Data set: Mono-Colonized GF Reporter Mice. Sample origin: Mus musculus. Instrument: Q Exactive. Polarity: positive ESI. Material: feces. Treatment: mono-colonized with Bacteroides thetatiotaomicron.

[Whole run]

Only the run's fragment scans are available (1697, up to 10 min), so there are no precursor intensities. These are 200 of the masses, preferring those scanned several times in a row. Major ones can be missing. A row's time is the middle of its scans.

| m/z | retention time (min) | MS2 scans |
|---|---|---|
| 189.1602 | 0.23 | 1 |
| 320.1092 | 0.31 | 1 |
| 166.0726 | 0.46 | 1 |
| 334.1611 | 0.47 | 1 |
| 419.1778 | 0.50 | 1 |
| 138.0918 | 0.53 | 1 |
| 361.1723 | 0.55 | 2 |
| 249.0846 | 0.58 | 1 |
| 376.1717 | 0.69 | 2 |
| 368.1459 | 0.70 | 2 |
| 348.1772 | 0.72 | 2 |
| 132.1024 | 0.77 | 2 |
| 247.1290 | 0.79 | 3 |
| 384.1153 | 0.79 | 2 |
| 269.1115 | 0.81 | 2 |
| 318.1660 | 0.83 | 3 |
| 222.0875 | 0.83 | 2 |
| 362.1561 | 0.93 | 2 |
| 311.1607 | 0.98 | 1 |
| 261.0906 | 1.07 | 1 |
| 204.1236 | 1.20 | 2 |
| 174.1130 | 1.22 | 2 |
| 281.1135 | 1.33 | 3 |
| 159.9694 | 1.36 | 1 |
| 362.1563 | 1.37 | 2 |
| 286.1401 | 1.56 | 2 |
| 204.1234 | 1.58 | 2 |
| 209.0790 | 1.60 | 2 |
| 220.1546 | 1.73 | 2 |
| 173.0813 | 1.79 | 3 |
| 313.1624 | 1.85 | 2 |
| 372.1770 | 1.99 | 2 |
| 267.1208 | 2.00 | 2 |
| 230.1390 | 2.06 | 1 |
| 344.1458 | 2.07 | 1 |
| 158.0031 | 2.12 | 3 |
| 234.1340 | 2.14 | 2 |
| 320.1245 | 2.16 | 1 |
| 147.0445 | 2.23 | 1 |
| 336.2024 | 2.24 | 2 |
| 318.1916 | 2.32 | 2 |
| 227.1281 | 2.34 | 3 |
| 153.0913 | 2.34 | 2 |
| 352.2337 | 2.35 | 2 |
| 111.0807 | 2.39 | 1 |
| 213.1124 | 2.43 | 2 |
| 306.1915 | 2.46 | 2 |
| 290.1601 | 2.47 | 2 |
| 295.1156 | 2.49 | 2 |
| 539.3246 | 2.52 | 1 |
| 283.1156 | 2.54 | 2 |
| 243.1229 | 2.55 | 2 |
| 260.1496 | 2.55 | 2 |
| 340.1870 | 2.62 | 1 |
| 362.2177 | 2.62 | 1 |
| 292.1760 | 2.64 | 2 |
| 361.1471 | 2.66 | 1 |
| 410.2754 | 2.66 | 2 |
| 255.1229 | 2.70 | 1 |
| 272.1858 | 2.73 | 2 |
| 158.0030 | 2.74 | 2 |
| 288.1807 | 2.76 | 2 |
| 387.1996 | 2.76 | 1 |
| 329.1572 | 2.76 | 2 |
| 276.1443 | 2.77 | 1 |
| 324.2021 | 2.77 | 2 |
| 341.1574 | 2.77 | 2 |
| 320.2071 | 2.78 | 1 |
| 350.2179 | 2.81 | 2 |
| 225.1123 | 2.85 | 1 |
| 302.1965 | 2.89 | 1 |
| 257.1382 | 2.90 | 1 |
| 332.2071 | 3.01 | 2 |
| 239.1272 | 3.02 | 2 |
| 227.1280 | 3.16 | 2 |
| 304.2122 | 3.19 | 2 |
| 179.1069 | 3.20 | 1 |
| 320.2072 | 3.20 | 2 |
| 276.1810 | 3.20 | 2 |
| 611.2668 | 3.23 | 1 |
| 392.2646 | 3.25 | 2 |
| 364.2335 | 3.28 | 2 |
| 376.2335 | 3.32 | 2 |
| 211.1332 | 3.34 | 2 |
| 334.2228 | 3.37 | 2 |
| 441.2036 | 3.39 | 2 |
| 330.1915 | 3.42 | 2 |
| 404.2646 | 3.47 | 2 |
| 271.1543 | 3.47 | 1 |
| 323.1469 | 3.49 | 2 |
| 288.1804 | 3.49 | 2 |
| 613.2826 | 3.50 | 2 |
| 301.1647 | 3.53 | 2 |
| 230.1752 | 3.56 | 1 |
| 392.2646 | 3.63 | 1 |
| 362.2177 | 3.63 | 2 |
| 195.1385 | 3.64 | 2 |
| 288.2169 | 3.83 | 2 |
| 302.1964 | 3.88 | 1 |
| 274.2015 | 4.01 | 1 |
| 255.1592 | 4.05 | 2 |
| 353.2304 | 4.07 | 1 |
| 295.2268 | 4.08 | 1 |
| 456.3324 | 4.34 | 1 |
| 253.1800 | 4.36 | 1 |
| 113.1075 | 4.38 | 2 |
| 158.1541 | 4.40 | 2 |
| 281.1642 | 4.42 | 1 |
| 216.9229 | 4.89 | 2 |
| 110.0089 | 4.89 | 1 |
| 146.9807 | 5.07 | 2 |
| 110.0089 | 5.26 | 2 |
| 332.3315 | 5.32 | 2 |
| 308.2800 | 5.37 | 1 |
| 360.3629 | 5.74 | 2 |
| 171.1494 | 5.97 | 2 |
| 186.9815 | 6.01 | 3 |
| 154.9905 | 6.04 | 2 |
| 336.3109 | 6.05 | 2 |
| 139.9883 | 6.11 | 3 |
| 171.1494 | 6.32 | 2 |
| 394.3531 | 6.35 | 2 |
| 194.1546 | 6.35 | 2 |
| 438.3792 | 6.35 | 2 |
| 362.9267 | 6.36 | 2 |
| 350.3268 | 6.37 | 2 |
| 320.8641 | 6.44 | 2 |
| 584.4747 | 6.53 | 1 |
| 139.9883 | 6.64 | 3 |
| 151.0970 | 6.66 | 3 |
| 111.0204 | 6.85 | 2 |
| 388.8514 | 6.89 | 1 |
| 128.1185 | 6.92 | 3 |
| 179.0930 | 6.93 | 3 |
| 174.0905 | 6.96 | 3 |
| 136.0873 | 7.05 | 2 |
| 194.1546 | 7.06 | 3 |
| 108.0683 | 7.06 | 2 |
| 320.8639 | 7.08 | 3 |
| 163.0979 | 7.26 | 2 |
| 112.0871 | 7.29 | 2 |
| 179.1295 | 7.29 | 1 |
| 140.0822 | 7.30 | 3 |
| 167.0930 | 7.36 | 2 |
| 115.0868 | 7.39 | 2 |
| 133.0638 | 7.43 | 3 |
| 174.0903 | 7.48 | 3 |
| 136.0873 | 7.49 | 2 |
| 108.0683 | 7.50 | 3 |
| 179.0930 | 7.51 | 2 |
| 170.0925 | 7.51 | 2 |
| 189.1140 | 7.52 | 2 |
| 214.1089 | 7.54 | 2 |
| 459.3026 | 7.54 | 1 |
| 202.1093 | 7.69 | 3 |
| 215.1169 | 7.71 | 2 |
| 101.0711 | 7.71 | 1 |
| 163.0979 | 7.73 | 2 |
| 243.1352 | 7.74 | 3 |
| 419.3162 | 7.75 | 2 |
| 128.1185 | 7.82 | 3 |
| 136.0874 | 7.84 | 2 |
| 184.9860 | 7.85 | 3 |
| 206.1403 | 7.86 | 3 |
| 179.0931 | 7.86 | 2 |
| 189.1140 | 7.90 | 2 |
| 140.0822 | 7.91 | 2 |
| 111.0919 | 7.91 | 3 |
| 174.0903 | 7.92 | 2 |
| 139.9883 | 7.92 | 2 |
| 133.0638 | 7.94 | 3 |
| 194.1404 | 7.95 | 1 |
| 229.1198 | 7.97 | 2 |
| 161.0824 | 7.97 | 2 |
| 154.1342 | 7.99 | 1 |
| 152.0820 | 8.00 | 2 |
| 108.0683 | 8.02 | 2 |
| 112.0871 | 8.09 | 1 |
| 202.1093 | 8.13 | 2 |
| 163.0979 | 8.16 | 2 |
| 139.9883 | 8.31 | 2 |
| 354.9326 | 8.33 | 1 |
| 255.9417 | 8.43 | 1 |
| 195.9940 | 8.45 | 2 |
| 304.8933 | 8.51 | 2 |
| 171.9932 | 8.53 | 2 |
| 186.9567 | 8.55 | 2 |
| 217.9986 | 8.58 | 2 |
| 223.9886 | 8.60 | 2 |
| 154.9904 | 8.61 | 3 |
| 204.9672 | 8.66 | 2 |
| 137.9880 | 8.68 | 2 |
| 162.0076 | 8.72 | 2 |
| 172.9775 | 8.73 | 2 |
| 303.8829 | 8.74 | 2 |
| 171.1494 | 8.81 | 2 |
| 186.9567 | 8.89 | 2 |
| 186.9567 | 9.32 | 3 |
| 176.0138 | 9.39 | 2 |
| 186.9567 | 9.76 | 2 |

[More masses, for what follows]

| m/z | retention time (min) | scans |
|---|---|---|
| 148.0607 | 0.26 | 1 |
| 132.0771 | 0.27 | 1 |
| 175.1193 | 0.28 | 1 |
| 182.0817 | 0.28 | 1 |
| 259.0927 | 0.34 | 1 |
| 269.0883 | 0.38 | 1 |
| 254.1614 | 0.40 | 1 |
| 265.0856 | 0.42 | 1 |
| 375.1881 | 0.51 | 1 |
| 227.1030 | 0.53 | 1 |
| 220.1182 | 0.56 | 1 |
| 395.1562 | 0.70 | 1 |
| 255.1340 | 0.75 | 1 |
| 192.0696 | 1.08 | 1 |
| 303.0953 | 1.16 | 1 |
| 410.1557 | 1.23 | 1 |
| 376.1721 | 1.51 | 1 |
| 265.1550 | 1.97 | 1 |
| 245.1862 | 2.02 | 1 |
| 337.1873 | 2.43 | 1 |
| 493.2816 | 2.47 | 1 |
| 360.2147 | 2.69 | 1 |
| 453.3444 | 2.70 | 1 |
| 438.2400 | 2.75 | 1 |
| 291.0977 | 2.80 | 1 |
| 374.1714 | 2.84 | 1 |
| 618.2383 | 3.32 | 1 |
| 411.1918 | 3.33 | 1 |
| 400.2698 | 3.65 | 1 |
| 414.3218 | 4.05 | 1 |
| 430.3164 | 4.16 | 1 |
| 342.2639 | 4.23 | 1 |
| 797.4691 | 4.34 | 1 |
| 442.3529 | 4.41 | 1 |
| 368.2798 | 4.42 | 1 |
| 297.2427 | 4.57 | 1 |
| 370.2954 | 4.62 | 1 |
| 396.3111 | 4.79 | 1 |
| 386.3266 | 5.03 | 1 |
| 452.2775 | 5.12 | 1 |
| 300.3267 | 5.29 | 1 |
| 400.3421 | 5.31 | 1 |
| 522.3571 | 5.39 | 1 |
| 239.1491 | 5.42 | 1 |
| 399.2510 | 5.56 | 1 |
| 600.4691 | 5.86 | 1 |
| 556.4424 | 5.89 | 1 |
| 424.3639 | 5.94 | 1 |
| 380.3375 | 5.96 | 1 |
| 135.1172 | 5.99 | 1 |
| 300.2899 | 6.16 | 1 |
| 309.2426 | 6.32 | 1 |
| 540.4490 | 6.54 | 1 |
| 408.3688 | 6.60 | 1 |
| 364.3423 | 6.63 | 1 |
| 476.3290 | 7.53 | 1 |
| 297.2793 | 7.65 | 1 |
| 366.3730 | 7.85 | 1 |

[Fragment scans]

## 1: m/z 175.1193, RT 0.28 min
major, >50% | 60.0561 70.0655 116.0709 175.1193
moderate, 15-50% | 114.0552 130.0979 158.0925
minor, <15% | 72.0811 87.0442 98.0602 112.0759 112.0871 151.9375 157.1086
[M+H]+, C6H14N4O2, N=C(N)NCCCC(N)C(=O)O, Arginine [level 2] A positional isomer or stereoisomer could give the same spectrum.
Peak assignments: 70.0655: C4H8N+ | 72.0811: C4H10N+ | 112.0871: C5H10N3+ (loss of CH5NO2) | 116.0709: C5H10NO2+ (loss of CH5N3) | 130.0979: C5H12N3O+ (loss of CH3NO) | 157.1086: C6H13N4O+ (loss of H2O) | 158.0925: C6H12N3O2+ (loss of NH3) | 175.1193: precursor

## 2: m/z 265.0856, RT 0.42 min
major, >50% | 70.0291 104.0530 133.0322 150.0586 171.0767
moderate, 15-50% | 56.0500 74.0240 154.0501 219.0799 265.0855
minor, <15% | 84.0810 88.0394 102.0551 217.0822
[M+H]+ of C9H16N2O5S, probably CSCCC(NC(=O)CC(N)C(=O)O)C(=O)O.
Peak assignments: 56.0500: C3H6N+ | 70.0291: C3H4NO+ | 74.0240: C2H4NO2+ | 84.0810: C5H10N+ | 88.0394: C3H6NO2+ | 102.0551: C4H8NO2+ | 104.0530: C4H10NS+ | 133.0322: C5H9O2S+ | 150.0586: C5H12NO2S+ | 154.0501: C7H8NO3+ | 171.0767: C7H11N2O3+ (loss of C2H6O2S) | 217.0822: C8H13N2O5+ (loss of CH4S) | 219.0799: C8H15N2O3S+ (loss of CH2O2) | 265.0855: precursor
Structure candidates for C9H16N2O5S [M+H]+, most likely first: CSCCC(NC(=O)CC(N)C(=O)O)C(=O)O (0.79) | something else (0.21)

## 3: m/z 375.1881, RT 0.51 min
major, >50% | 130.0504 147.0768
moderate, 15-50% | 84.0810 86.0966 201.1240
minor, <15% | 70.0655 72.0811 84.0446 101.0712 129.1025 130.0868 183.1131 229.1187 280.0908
[M+H]+ of C15H26N4O7; a weak lead is Leu-Asp-Gln, CC(C)CC(N)C(=O)NC(CC(=O)O)C(=O)NC(CCC(N)=O)C(=O)O or something close to it.
Peak assignments: 70.0655: C4H8N+ | 72.0811: C4H10N+ | 84.0446: C4H6NO+ | 84.0810: C5H10N+ | 86.0966: C5H12N+ | 101.0712: C4H9N2O+ | 129.1025: C6H13N2O+ | 130.0504: C5H8NO3+ | 130.0868: C6H12NO2+ | 147.0768: C5H11N2O3+ | 183.1131: C9H15N2O2+ | 201.1240: C9H17N2O3+ | 229.1187: C10H17N2O4+

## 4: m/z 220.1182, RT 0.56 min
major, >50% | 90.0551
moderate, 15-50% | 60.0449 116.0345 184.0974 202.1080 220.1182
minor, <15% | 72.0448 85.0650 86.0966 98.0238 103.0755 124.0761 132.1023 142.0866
C9H17NO5, seen as [M+H]+. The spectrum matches pantothenic acid, CC(C)(CO)C(O)C(=O)NCCC(=O)O (MSI level 2). Regioisomers cannot be ruled out by MS2. Belongs to Organic oxygen compounds > Organooxygen compounds.
Peak assignments: 72.0448: C3H6NO+ | 85.0650: C5H9O+ | 86.0966: C5H12N+ | 90.0551: C3H8NO2+ | 98.0238: C4H4NO2+ | 103.0755: C5H11O2+ | 116.0345: C4H6NO3+ | 124.0761: C7H10NO+ | 142.0866: C7H12NO2+ (loss of C2H6O3) | 184.0974: C9H14NO3+ (loss of 2 H2O) | 202.1080: C9H16NO4+ (loss of H2O) | 220.1182: precursor

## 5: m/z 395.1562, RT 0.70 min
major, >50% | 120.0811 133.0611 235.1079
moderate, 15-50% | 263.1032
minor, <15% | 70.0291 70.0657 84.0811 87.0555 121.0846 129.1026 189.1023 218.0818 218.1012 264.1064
[M+H]+ of C17H22N4O7; a weak lead is Asp-Phe-Asn, NC(=O)CC(NC(=O)C(Cc1ccccc1)NC(=O)C(N)CC(=O)O)C(=O)O or something close to it.
Peak assignments: 70.0291: C3H4NO+ | 70.0657: C4H8N+ | 84.0811: C5H10N+ | 87.0555: C3H7N2O+ | 120.0811: C8H10N+ | 129.1026: C6H13N2O+ | 133.0611: C4H9N2O3+ | 189.1023: C11H13N2O+ | 218.0818: C12H12NO3+ | 235.1079: C12H15N2O3+ | 263.1032: C13H15N2O4+

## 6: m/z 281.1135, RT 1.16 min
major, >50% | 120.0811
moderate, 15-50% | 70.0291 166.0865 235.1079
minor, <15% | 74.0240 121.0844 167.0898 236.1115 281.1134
Tentatively beta-aspartyl-phenylalanine, NC(CC(=O)NC(Cc1ccccc1)C(=O)O)C(=O)O (C13H16N2O5, [M+H]+).
Peak assignments: 70.0291: C3H4NO+ | 74.0240: C2H4NO2+ | 120.0811: C8H10N+ | 166.0865: C9H12NO2+ | 235.1079: C12H15N2O3+ (loss of CH2O2) | 281.1134: precursor
Structure candidates for C13H16N2O5 [M+H]+, most likely first: beta-aspartyl-phenylalanine, NC(CC(=O)NC(Cc1ccccc1)C(=O)O)C(=O)O (0.62) | Asp-Phe, NC(CC(=O)O)C(=O)NC(Cc1ccccc1)C(=O)O (0.05) | something else (0.33)

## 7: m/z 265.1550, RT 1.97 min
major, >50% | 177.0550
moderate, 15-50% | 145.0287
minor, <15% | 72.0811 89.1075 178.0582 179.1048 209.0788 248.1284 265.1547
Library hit: Feruloylputrescine; C14H20N2O3; [M+H]+; COc1cc(C=CC(=O)NCCCCN)ccc1O. No standard was run, so an isomer is possible. (Cinnamic acids and derivatives).
Peak assignments: 72.0811: C4H10N+ | 89.1075: C4H13N2+ | 145.0287: C9H5O2+ | 177.0550: C10H9O3+ feruloyl acylium | 248.1284: C14H18NO3+ (loss of NH3) | 265.1547: precursor

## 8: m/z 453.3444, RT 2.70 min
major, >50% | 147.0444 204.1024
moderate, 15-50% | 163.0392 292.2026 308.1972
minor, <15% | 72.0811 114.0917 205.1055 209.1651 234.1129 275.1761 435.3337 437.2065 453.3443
Tentatively O=C1CCCCCNC(=O)CCCCCNC(=O)CCCCCNC(=O)CCCCCN1 (C24H44N4O4, [M+H]+). This scan alone may not settle the call.
Peak assignments: 72.0811: C4H10N+ | 114.0917: C6H12NO+ | 147.0444: C9H7O2+ | 163.0392: C9H7O3+ | 204.1024: C12H14NO2+ | 209.1651: C12H21N2O+ | 234.1129: C13H16NO3+ | 292.2026: C16H26N3O2+ | 308.1972: C16H26N3O3+ | 435.3337: C24H43N4O3+ (loss of H2O) | 453.3443: precursor
Structure candidates for C24H44N4O4 [M+H]+, most likely first: O=C1CCCCCNC(=O)CCCCCNC(=O)CCCCCNC(=O)CCCCCN1 (0.70) | something else (0.30)

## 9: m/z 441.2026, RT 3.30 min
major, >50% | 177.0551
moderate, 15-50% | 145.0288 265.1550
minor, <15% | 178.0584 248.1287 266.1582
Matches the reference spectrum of Diferuloyl putrescine. Formula C24H28N2O6, ion [M+H]+, structure COc1cc(C=CC(=O)NCCCCNC(=O)C=Cc2ccc(O)c(OC)c2)ccc1O. A positional isomer or stereoisomer could give the same spectrum. Belongs to Phenols.
Peak assignments: 145.0288: C9H5O2+ | 177.0551: C10H9O3+ feruloyl acylium | 248.1287: C14H18NO3+ | 265.1550: C14H21N2O3+

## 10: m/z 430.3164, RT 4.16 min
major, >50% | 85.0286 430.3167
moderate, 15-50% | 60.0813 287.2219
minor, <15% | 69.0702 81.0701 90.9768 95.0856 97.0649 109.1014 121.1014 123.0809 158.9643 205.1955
acylcarnitine; CAR 16:1;O2; C23H43NO6; [M+H]+.
Peak assignments: 60.0813: C3H10N+ | 69.0702: C5H9+ | 81.0701: C6H9+ | 85.0286: C4H5O2+ | 95.0856: C7H11+ | 97.0649: C6H9O+ | 109.1014: C8H13+ | 121.1014: C9H13+ | 123.0809: C8H11O+ | 205.1955: C15H25+ | 287.2219: C16H31O4+ | 430.3167: precursor

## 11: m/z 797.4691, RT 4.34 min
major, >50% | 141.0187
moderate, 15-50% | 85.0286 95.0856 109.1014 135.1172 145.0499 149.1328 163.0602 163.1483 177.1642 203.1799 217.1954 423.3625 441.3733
[M+H]+ of C42H68O14; a weak lead is Soyasaponin III, CC1(C)CC(O)C2(C)CCC3(C)C(=CCC4C5(C)CCC(OC6OC(C(=O)O)C(O)C(O)C6OC6OC(CO)C(O)C(O)C6O)C(C)(CO)C5CCC43C)C2C1 or something close to it.
Peak assignments: 85.0286: C4H5O2+ | 95.0856: C7H11+ | 109.1014: C8H13+ | 135.1172: C10H15+ | 141.0187: C6H5O4+ | 145.0499: C6H9O4+ | 149.1328: C11H17+ | 163.0602: C6H11O5+ | 163.1483: C12H19+ | 177.1642: C13H21+ | 203.1799: C15H23+ | 217.1954: C16H25+ | 423.3625: C30H47O+ | 441.3733: C30H49O2+
Structure candidates for C42H68O14 [M+H]+, most likely first: Soyasaponin III, CC1(C)CC(O)C2(C)CCC3(C)C(=CCC4C5(C)CCC(OC6OC(C(=O)O)C(O)C(O)C6OC6OC(CO)C(O)C(O)C6O)C(C)(CO)C5CCC43C)C2C1 (0.29) | something else (0.71)

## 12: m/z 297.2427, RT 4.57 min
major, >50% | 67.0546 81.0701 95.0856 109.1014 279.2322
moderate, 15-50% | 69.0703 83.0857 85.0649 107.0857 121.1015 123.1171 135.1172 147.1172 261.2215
Tentatively the lipid FA 18:1;O2 (C18H34O4, [M+H-H2O]+).
Peak assignments: 67.0546: C5H7+ | 69.0703: C5H9+ | 81.0701: C6H9+ | 83.0857: C6H11+ | 85.0649: C5H9O+ | 95.0856: C7H11+ | 107.0857: C8H11+ | 109.1014: C8H13+ | 121.1015: C9H13+ | 123.1171: C9H15+ | 135.1172: C10H15+ | 147.1172: C11H15+ | 261.2215: C18H29O+ (loss of 2 H2O) | 279.2322: C18H31O2+ (loss of H2O)

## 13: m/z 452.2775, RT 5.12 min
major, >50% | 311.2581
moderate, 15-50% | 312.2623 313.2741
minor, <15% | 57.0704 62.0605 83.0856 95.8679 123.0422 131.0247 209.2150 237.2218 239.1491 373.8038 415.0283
lysophosphatidylethanolamine; LPE 16:1; C21H42NO7P; [M+H]+.
Peak assignments: 57.0704: C4H9+ | 62.0605: C2H8NO+ | 83.0856: C6H11+ | 237.2218: C16H29O+ | 311.2581: C19H35O3+ | 313.2741: C19H37O3+

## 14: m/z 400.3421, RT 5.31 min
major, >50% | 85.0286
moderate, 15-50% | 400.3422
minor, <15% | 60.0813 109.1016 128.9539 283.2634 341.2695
Lipid: CAR 16:0 (C23H45NO4, [M+H]+).
Peak assignments: 60.0813: C3H10N+ | 85.0286: C4H5O2+ | 109.1016: C8H13+ | 283.2634: C18H35O2+ | 341.2695: C20H37O4+ (loss of C3H9N) | 400.3422: precursor

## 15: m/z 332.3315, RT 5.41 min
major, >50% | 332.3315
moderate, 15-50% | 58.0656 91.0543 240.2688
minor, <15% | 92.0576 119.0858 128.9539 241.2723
Benzyl-dimethyl-tetradecylammonium, CCCCCCCCCCCCCC[N+](C)(C)Cc1ccccc1 or a close isomer (C23H42N, [M]+). Likely class: Benzene and substituted derivatives.
Peak assignments: 58.0656: C3H8N+ | 91.0543: C7H7+ | 119.0858: C9H11+ | 240.2688: C16H34N+ (loss of C7H8) | 332.3315: precursor

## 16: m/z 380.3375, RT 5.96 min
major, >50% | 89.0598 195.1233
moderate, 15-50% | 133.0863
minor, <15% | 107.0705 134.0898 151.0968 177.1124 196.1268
[M+NH4]+ of C20H42O5; a weak lead is 3,6,9,12-Tetraoxatetracosan-1-ol, CCCCCCCCCCCCOCCOCCOCCOCCO or something close to it. Likely class: Organooxygen compounds.
Peak assignments: 107.0705: C4H11O3+ | 151.0968: C6H15O4+ | 195.1233: C8H19O5+

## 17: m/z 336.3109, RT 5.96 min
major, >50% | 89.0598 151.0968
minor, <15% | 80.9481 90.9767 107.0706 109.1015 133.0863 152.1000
Likely Triethylene Glycol Monododecyl Ether, CCCCCCCCCCCCOCCOCCOCCO or a close isomer (C18H38O4, [M+NH4]+). Likely class: Organooxygen compounds.
Peak assignments: 107.0706: C4H11O3+ | 109.1015: C8H13+ | 151.0968: C6H15O4+

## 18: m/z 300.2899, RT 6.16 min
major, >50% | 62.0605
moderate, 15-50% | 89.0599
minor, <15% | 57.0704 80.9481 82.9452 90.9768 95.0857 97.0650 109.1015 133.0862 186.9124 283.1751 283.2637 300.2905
Lipid: NAE 16:0 (C18H37NO2, [M+H]+).
Peak assignments: 57.0704: C4H9+ | 62.0605: C2H8NO+ | 95.0857: C7H11+ | 97.0650: C6H9O+ | 109.1015: C8H13+ | 283.2637: C18H35O2+ (loss of NH3) | 300.2905: precursor

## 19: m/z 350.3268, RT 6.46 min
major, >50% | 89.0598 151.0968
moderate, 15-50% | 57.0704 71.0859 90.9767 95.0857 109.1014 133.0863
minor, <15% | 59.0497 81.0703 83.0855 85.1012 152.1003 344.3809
[M+NH4]+ of C19H40O4; a weak lead is 2-[2-(2-tridecoxyethoxy)ethoxy]ethanol, CCCCCCCCCCCCCOCCOCCOCCO or something close to it. Likely class: Organooxygen compounds.
Peak assignments: 57.0704: C4H9+ | 59.0497: C3H7O+ | 71.0859: C5H11+ | 81.0703: C6H9+ | 83.0855: C6H11+ | 85.1012: C6H13+ | 95.0857: C7H11+ | 109.1014: C8H13+ | 151.0968: C6H15O4+

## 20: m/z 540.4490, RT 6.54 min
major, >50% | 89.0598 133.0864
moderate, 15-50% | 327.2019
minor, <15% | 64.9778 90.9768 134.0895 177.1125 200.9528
[M+NH4]+ of C28H58O8; a weak lead is CCCCCCCCCCCCCCOCCOCCOCCOCCOCCOCCOCCO or something close to it.
Peak assignments: 327.2019: C14H31O8+

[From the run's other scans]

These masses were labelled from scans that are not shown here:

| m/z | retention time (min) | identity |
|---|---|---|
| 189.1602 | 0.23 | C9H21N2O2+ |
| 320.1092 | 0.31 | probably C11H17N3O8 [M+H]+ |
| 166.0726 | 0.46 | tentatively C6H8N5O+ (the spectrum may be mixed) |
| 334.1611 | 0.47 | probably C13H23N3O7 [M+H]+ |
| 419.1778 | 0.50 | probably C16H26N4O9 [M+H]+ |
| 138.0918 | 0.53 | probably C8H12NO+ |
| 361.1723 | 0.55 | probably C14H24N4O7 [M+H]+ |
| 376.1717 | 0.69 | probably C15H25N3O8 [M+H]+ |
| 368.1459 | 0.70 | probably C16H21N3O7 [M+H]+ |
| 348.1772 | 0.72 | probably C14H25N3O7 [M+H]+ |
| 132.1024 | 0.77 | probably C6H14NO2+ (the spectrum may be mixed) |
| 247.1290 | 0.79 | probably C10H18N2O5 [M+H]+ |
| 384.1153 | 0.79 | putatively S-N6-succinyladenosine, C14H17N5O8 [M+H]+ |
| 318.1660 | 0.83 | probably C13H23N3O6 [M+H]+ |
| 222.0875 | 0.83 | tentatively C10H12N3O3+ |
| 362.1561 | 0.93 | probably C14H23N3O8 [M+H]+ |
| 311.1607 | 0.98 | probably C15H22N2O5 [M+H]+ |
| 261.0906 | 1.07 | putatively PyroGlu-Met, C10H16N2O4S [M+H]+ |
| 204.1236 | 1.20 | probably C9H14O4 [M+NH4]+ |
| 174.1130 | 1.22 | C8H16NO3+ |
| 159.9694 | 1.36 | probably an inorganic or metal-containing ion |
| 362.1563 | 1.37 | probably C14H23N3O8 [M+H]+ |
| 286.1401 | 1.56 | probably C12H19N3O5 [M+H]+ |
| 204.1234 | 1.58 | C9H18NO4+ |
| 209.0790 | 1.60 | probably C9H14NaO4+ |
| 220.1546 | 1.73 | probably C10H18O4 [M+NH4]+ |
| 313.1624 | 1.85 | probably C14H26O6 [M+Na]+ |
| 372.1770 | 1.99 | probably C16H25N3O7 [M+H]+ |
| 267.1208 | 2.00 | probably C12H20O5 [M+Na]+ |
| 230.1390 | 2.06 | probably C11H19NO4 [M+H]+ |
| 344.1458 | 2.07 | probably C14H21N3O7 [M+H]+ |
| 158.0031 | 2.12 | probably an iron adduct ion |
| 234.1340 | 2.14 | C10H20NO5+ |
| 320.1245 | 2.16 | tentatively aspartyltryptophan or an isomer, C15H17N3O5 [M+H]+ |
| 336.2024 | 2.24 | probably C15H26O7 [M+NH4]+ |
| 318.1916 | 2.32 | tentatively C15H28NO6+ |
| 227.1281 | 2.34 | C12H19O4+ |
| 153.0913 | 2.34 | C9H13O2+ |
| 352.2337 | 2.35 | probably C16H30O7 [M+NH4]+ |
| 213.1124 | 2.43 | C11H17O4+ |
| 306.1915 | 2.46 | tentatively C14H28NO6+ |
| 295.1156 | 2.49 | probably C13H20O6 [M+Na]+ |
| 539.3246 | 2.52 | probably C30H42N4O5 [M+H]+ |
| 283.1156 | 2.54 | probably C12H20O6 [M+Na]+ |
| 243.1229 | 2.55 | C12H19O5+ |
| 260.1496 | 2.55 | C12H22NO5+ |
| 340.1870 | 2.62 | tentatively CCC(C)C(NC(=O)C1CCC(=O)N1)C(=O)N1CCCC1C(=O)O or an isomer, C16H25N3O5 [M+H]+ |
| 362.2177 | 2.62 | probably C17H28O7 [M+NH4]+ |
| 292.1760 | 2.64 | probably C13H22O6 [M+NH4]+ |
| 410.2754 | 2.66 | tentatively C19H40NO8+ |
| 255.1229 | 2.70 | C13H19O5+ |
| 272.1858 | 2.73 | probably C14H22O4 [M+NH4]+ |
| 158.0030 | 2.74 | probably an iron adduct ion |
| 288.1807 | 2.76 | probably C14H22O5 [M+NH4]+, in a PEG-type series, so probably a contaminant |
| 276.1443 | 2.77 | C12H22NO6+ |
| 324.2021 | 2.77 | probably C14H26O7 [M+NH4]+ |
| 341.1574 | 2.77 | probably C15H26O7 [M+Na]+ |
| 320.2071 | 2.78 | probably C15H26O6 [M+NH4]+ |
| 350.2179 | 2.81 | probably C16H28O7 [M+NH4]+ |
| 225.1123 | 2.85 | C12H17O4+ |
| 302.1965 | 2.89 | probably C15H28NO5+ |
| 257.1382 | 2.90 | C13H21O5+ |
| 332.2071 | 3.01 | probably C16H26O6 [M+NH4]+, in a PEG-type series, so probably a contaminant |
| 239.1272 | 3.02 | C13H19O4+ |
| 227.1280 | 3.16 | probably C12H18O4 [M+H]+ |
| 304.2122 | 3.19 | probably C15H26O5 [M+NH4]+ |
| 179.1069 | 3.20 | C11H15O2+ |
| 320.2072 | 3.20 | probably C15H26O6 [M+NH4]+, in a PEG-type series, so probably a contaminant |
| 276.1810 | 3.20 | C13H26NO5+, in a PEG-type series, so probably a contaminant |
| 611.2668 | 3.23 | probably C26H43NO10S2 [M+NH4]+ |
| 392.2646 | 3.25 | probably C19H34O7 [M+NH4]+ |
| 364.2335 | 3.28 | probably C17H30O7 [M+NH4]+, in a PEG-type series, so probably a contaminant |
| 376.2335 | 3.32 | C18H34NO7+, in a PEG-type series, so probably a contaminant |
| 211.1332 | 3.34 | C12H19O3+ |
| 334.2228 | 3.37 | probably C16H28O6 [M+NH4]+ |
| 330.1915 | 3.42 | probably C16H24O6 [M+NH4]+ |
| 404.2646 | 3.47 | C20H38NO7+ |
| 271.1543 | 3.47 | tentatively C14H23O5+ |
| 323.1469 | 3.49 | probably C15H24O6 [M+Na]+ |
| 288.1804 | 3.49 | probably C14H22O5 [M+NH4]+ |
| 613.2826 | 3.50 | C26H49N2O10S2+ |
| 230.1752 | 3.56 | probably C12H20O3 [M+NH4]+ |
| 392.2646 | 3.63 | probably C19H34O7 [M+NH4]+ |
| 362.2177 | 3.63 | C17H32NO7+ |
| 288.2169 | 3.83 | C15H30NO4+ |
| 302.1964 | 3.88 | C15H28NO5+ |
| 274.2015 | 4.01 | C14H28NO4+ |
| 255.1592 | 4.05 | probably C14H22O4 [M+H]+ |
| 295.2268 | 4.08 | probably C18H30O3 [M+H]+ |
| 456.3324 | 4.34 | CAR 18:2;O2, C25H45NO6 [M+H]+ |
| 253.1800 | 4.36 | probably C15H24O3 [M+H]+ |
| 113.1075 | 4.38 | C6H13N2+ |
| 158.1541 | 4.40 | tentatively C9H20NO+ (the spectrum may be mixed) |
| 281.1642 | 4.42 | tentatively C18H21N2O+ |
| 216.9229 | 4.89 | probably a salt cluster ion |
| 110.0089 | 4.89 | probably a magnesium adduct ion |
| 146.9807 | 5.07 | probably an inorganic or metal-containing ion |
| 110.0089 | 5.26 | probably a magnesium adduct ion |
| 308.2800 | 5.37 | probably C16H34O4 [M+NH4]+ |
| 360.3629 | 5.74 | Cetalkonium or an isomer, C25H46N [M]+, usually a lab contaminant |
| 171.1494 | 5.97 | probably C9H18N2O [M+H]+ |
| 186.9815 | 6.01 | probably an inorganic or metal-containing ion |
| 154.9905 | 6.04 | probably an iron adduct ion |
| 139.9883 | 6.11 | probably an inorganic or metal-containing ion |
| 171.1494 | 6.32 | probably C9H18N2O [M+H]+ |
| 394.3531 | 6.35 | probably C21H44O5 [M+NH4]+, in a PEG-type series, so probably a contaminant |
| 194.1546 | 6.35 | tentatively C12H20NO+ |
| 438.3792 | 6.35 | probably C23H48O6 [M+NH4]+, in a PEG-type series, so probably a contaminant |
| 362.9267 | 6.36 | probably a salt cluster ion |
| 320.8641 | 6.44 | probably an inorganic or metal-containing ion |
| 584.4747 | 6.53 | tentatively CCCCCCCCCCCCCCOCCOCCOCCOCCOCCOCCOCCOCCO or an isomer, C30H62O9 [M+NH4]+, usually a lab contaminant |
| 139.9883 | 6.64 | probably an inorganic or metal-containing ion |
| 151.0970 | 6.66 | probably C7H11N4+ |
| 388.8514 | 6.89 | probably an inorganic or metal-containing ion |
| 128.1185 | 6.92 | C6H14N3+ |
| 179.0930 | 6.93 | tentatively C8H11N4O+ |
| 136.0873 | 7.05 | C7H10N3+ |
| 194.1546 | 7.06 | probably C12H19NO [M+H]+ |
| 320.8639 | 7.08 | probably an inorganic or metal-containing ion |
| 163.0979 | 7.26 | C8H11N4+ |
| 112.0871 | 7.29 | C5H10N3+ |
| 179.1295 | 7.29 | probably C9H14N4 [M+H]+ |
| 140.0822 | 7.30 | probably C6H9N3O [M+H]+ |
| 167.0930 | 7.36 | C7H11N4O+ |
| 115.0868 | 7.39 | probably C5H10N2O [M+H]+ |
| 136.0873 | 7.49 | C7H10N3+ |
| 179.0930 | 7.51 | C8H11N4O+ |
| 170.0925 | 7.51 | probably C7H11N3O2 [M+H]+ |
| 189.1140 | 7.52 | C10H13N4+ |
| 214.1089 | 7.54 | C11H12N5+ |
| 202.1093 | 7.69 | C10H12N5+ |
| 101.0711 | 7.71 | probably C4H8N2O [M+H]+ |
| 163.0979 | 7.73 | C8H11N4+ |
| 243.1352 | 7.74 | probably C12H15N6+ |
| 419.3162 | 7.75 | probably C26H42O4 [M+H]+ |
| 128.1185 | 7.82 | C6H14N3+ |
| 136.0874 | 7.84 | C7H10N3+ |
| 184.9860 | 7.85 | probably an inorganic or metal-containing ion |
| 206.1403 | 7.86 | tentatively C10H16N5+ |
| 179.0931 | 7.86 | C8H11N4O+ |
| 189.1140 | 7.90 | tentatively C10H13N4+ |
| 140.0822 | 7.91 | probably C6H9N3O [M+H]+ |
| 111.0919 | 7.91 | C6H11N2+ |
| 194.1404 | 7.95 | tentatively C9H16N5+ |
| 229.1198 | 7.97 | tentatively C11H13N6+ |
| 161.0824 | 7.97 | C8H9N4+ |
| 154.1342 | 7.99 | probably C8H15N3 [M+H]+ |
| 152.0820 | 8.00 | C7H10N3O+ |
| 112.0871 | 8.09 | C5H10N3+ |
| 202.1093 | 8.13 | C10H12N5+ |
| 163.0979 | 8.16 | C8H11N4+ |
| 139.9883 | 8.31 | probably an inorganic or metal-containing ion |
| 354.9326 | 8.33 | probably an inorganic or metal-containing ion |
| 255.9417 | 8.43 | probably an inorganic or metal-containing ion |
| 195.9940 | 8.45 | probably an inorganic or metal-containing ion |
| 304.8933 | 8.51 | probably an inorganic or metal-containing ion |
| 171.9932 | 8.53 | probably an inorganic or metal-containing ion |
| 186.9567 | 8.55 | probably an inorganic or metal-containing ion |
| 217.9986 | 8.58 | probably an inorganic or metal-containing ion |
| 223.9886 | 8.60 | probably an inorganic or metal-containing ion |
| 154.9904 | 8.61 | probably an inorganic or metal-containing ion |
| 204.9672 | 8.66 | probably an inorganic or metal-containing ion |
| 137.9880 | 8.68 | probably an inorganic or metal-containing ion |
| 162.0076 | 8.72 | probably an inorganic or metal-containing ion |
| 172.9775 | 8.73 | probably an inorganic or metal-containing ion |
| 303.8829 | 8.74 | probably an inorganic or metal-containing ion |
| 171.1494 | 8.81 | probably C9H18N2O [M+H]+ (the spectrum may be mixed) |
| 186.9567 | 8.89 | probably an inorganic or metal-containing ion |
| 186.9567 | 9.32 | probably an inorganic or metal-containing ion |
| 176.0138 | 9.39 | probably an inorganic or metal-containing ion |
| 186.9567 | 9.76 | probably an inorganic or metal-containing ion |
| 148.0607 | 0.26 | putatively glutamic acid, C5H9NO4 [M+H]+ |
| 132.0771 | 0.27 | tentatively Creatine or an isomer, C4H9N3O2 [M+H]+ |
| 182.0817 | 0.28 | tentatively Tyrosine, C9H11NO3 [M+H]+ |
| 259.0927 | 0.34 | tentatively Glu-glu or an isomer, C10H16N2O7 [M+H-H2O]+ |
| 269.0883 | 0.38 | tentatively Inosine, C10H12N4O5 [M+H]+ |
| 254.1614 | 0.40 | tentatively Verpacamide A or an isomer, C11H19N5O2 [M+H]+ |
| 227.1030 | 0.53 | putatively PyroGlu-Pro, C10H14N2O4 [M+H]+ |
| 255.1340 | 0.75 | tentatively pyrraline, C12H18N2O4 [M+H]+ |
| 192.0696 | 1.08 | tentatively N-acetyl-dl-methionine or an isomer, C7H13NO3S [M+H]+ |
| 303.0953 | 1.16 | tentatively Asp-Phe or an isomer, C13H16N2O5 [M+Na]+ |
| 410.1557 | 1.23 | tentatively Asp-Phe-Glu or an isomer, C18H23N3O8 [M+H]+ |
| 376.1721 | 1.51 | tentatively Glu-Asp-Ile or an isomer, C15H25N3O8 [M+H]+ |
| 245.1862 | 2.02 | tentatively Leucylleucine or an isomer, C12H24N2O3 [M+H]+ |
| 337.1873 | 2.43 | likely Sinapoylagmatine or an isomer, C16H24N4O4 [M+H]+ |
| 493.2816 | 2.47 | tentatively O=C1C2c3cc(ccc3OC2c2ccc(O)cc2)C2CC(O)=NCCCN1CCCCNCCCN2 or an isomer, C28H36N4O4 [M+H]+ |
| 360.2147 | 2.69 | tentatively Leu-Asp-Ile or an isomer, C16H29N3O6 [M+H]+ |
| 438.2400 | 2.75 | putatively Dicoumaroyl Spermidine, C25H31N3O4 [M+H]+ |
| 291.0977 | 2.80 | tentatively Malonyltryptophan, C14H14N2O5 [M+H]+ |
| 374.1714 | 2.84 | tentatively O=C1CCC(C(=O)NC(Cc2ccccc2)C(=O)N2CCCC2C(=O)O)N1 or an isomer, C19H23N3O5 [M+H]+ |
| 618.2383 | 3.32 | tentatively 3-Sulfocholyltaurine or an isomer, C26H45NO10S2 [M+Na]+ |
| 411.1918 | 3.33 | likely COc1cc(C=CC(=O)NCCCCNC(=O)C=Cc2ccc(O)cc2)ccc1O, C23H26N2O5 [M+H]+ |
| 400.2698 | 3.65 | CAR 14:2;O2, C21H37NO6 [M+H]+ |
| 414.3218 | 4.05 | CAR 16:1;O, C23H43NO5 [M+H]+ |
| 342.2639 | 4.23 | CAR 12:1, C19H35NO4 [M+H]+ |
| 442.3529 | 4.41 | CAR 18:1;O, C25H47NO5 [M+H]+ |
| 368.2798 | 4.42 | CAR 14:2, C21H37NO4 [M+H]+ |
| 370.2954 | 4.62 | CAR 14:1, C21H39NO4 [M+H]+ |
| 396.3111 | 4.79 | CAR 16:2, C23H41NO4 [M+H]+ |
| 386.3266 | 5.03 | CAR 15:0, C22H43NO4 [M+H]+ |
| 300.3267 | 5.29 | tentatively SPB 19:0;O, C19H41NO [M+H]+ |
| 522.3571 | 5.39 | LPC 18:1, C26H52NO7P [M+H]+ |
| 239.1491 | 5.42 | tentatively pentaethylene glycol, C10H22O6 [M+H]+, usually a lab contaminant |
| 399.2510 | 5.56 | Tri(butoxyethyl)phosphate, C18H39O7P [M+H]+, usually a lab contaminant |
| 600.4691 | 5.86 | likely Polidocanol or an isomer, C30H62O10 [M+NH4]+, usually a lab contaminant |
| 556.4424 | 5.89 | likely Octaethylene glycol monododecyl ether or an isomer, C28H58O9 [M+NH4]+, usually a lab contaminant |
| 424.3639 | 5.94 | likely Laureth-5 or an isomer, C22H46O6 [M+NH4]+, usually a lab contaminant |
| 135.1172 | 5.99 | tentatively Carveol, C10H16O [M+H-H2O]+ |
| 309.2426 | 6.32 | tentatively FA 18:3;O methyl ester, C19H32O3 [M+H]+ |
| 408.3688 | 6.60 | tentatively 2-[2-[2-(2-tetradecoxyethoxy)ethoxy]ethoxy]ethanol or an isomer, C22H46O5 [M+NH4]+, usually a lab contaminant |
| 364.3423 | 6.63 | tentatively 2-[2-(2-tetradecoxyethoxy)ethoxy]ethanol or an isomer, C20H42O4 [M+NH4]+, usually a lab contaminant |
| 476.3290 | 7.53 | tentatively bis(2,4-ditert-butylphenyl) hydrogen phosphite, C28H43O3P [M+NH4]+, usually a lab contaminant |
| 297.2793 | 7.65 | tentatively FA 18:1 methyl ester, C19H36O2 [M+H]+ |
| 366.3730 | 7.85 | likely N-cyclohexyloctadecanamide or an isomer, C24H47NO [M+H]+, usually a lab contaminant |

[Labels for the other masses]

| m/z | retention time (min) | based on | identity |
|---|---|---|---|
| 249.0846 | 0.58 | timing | probably [M+Na]+ of the molecule that gives 227.1030 (putatively PyroGlu-Pro) |
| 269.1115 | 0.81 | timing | probably [M+Na]+ of the molecule that gives 247.1290 (C10H18N2O5) |
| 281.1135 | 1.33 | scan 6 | tentatively beta-aspartyl-phenylalanine, C13H16N2O5 [M+H]+ |
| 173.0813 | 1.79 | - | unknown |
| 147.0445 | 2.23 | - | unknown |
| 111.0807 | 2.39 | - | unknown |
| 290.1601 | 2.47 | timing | probably [M+NH4]+ of the molecule that gives 295.1156 (C13H20O6) |
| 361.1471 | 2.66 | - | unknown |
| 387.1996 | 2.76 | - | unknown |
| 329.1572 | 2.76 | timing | probably [M+Na]+ of the molecule that gives 324.2021 (C14H26O7) |
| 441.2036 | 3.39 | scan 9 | putatively Diferuloyl putrescine, C24H28N2O6 [M+H]+ |
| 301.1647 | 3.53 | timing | probably [M+H]+ of the molecule that gives 323.1469 (C15H24O6) |
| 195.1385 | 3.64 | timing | probably [M+H-H2O]+ of the molecule that gives 230.1752 (C12H20O3) |
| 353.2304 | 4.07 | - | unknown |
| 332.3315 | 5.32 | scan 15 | Benzyl-dimethyl-tetradecylammonium or an isomer, C23H42N [M]+, usually a lab contaminant |
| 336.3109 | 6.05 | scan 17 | likely Triethylene Glycol Monododecyl Ether or an isomer, C18H38O4 [M+NH4]+, usually a lab contaminant |
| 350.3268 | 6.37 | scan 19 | tentatively 2-[2-(2-tridecoxyethoxy)ethoxy]ethanol or an isomer, C19H40O4 [M+NH4]+, usually a lab contaminant |
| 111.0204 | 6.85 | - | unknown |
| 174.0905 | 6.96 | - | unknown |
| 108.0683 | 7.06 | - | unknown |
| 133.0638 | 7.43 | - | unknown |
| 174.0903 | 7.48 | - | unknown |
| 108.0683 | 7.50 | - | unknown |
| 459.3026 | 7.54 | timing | probably [M+H]+ of the molecule that gives 476.3290 (C28H43O3P), usually a lab contaminant |
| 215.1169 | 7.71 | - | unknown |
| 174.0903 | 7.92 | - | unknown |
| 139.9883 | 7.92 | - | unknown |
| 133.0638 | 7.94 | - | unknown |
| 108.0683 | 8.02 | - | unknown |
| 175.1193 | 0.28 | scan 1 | putatively Arginine, C6H14N4O2 [M+H]+ |
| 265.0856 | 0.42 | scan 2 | likely CSCCC(NC(=O)CC(N)C(=O)O)C(=O)O, C9H16N2O5S [M+H]+ |
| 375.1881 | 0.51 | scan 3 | tentatively Leu-Asp-Gln or an isomer, C15H26N4O7 [M+H]+ |
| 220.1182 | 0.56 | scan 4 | putatively pantothenic acid, C9H17NO5 [M+H]+ |
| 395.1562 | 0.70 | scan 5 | tentatively Asp-Phe-Asn or an isomer, C17H22N4O7 [M+H]+ |
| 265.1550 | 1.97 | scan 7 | putatively Feruloylputrescine, C14H20N2O3 [M+H]+ |
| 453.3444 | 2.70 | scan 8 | tentatively O=C1CCCCCNC(=O)CCCCCNC(=O)CCCCCNC(=O)CCCCCN1, C24H44N4O4 [M+H]+, usually a lab contaminant |
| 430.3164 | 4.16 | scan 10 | CAR 16:1;O2, C23H43NO6 [M+H]+ |
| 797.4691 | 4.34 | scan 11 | tentatively Soyasaponin III or an isomer, C42H68O14 [M+H]+ |
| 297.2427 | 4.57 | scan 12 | tentatively FA 18:1;O2, C18H34O4 [M+H-H2O]+ |
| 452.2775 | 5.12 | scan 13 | LPE 16:1, C21H42NO7P [M+H]+ |
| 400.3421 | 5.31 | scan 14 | CAR 16:0, C23H45NO4 [M+H]+ |
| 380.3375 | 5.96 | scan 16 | tentatively 3,6,9,12-Tetraoxatetracosan-1-ol or an isomer, C20H42O5 [M+NH4]+, usually a lab contaminant |
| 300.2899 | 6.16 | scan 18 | NAE 16:0, C18H37NO2 [M+H]+ |
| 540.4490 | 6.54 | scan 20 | tentatively CCCCCCCCCCCCCCOCCOCCOCCOCCOCCOCCOCCO or an isomer, C28H58O8 [M+NH4]+, usually a lab contaminant |

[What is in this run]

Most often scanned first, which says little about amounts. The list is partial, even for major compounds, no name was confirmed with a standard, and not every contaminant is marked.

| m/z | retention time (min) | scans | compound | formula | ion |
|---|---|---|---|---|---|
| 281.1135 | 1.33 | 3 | tentatively beta-aspartyl-phenylalanine | C13H16N2O5 | [M+H]+ |
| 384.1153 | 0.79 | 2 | putatively S-N6-succinyladenosine | C14H17N5O8 | [M+H]+ |
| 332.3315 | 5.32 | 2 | Benzyl-dimethyl-tetradecylammonium or an isomer, usually a lab contaminant | C23H42N | [M]+ |
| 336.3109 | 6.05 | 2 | likely Triethylene Glycol Monododecyl Ether or an isomer, usually a lab contaminant | C18H38O4 | [M+NH4]+ |
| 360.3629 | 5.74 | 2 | Cetalkonium or an isomer, usually a lab contaminant | C25H46N | [M]+ |
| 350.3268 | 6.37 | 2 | tentatively 2-[2-(2-tridecoxyethoxy)ethoxy]ethanol or an isomer, usually a lab contaminant | C19H40O4 | [M+NH4]+ |
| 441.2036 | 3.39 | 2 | putatively Diferuloyl putrescine | C24H28N2O6 | [M+H]+ |
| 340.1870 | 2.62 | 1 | tentatively CCC(C)C(NC(=O)C1CCC(=O)N1)C(=O)N1CCCC1C(=O)O or an isomer | C16H25N3O5 | [M+H]+ |
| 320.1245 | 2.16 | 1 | tentatively aspartyltryptophan or an isomer | C15H17N3O5 | [M+H]+ |
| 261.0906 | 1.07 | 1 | putatively PyroGlu-Met | C10H16N2O4S | [M+H]+ |
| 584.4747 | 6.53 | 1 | tentatively CCCCCCCCCCCCCCOCCOCCOCCOCCOCCOCCOCCOCCO or an isomer, usually a lab contaminant | C30H62O9 | [M+NH4]+ |
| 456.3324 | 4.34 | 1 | CAR 18:2;O2 | C25H45NO6 | [M+H]+ |
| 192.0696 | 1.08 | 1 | tentatively N-acetyl-dl-methionine or an isomer | C7H13NO3S | [M+H]+ |
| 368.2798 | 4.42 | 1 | CAR 14:2 | C21H37NO4 | [M+H]+ |
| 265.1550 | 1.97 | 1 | putatively Feruloylputrescine | C14H20N2O3 | [M+H]+ |
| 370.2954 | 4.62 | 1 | CAR 14:1 | C21H39NO4 | [M+H]+ |
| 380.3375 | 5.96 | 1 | tentatively 3,6,9,12-Tetraoxatetracosan-1-ol or an isomer, usually a lab contaminant | C20H42O5 | [M+NH4]+ |
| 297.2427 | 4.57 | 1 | tentatively FA 18:1;O2 | C18H34O4 | [M+H-H2O]+ |
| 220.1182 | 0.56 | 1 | putatively pantothenic acid | C9H17NO5 | [M+H]+ |
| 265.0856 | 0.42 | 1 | likely CSCCC(NC(=O)CC(N)C(=O)O)C(=O)O | C9H16N2O5S | [M+H]+ |
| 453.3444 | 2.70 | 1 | tentatively O=C1CCCCCNC(=O)CCCCCNC(=O)CCCCCNC(=O)CCCCCN1, usually a lab contaminant | C24H44N4O4 | [M+H]+ |
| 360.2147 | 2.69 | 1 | tentatively Leu-Asp-Ile or an isomer | C16H29N3O6 | [M+H]+ |
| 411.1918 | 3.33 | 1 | likely COc1cc(C=CC(=O)NCCCCNC(=O)C=Cc2ccc(O)cc2)ccc1O | C23H26N2O5 | [M+H]+ |
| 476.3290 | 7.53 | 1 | tentatively bis(2,4-ditert-butylphenyl) hydrogen phosphite, usually a lab contaminant | C28H43O3P | [M+NH4]+ |
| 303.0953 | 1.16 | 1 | tentatively Asp-Phe or an isomer | C13H16N2O5 | [M+Na]+ |
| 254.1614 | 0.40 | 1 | tentatively Verpacamide A or an isomer | C11H19N5O2 | [M+H]+ |
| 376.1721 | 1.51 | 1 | tentatively Glu-Asp-Ile or an isomer | C15H25N3O8 | [M+H]+ |
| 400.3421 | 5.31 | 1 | CAR 16:0 | C23H45NO4 | [M+H]+ |
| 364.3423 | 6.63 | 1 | tentatively 2-[2-(2-tetradecoxyethoxy)ethoxy]ethanol or an isomer, usually a lab contaminant | C20H42O4 | [M+NH4]+ |
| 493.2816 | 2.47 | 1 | tentatively O=C1C2c3cc(ccc3OC2c2ccc(O)cc2)C2CC(O)=NCCCN1CCCCNCCCN2 or an isomer | C28H36N4O4 | [M+H]+ |
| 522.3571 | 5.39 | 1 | LPC 18:1 | C26H52NO7P | [M+H]+ |
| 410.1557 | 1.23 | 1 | tentatively Asp-Phe-Glu or an isomer | C18H23N3O8 | [M+H]+ |
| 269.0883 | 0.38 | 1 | tentatively Inosine | C10H12N4O5 | [M+H]+ |
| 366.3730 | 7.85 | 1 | likely N-cyclohexyloctadecanamide or an isomer, usually a lab contaminant | C24H47NO | [M+H]+ |
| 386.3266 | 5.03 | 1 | CAR 15:0 | C22H43NO4 | [M+H]+ |
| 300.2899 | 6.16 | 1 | NAE 16:0 | C18H37NO2 | [M+H]+ |
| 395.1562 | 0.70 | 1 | tentatively Asp-Phe-Asn or an isomer | C17H22N4O7 | [M+H]+ |
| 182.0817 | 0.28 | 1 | tentatively Tyrosine | C9H11NO3 | [M+H]+ |
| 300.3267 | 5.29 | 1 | tentatively SPB 19:0;O | C19H41NO | [M+H]+ |
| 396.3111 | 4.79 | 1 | CAR 16:2 | C23H41NO4 | [M+H]+ |
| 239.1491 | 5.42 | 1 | tentatively pentaethylene glycol, usually a lab contaminant | C10H22O6 | [M+H]+ |
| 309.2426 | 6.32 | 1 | tentatively FA 18:3;O methyl ester | C19H32O3 | [M+H]+ |
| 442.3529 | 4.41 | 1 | CAR 18:1;O | C25H47NO5 | [M+H]+ |
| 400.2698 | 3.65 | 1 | CAR 14:2;O2 | C21H37NO6 | [M+H]+ |
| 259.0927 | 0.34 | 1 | tentatively Glu-glu or an isomer | C10H16N2O7 | [M+H-H2O]+ |
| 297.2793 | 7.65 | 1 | tentatively FA 18:1 methyl ester | C19H36O2 | [M+H]+ |
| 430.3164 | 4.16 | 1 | CAR 16:1;O2 | C23H43NO6 | [M+H]+ |
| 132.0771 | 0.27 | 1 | tentatively Creatine or an isomer | C4H9N3O2 | [M+H]+ |
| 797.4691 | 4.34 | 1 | tentatively Soyasaponin III or an isomer | C42H68O14 | [M+H]+ |
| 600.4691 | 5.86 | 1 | likely Polidocanol or an isomer, usually a lab contaminant | C30H62O10 | [M+NH4]+ |
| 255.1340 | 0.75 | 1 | tentatively pyrraline | C12H18N2O4 | [M+H]+ |
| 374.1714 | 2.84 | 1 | tentatively O=C1CCC(C(=O)NC(Cc2ccccc2)C(=O)N2CCCC2C(=O)O)N1 or an isomer | C19H23N3O5 | [M+H]+ |
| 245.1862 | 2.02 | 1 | tentatively Leucylleucine or an isomer | C12H24N2O3 | [M+H]+ |
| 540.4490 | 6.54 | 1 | tentatively CCCCCCCCCCCCCCOCCOCCOCCOCCOCCOCCOCCO or an isomer, usually a lab contaminant | C28H58O8 | [M+NH4]+ |
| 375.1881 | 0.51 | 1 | tentatively Leu-Asp-Gln or an isomer | C15H26N4O7 | [M+H]+ |
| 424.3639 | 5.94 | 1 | likely Laureth-5 or an isomer, usually a lab contaminant | C22H46O6 | [M+NH4]+ |
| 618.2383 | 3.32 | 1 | tentatively 3-Sulfocholyltaurine or an isomer | C26H45NO10S2 | [M+Na]+ |
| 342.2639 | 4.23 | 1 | CAR 12:1 | C19H35NO4 | [M+H]+ |
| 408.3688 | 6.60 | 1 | tentatively 2-[2-[2-(2-tetradecoxyethoxy)ethoxy]ethoxy]ethanol or an isomer, usually a lab contaminant | C22H46O5 | [M+NH4]+ |
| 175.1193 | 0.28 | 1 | putatively Arginine | C6H14N4O2 | [M+H]+ |
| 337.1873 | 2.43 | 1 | likely Sinapoylagmatine or an isomer | C16H24N4O4 | [M+H]+ |
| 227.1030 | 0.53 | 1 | putatively PyroGlu-Pro | C10H14N2O4 | [M+H]+ |
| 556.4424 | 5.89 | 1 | likely Octaethylene glycol monododecyl ether or an isomer, usually a lab contaminant | C28H58O9 | [M+NH4]+ |
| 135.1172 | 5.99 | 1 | tentatively Carveol | C10H16O | [M+H-H2O]+ |
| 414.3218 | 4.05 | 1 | CAR 16:1;O | C23H43NO5 | [M+H]+ |
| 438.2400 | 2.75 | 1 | putatively Dicoumaroyl Spermidine | C25H31N3O4 | [M+H]+ |
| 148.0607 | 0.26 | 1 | putatively glutamic acid | C5H9NO4 | [M+H]+ |
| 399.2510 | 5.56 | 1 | Tri(butoxyethyl)phosphate, usually a lab contaminant | C18H39O7P | [M+H]+ |
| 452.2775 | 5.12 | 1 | LPE 16:1 | C21H42NO7P | [M+H]+ |
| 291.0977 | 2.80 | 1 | tentatively Malonyltryptophan | C14H14N2O5 | [M+H]+ |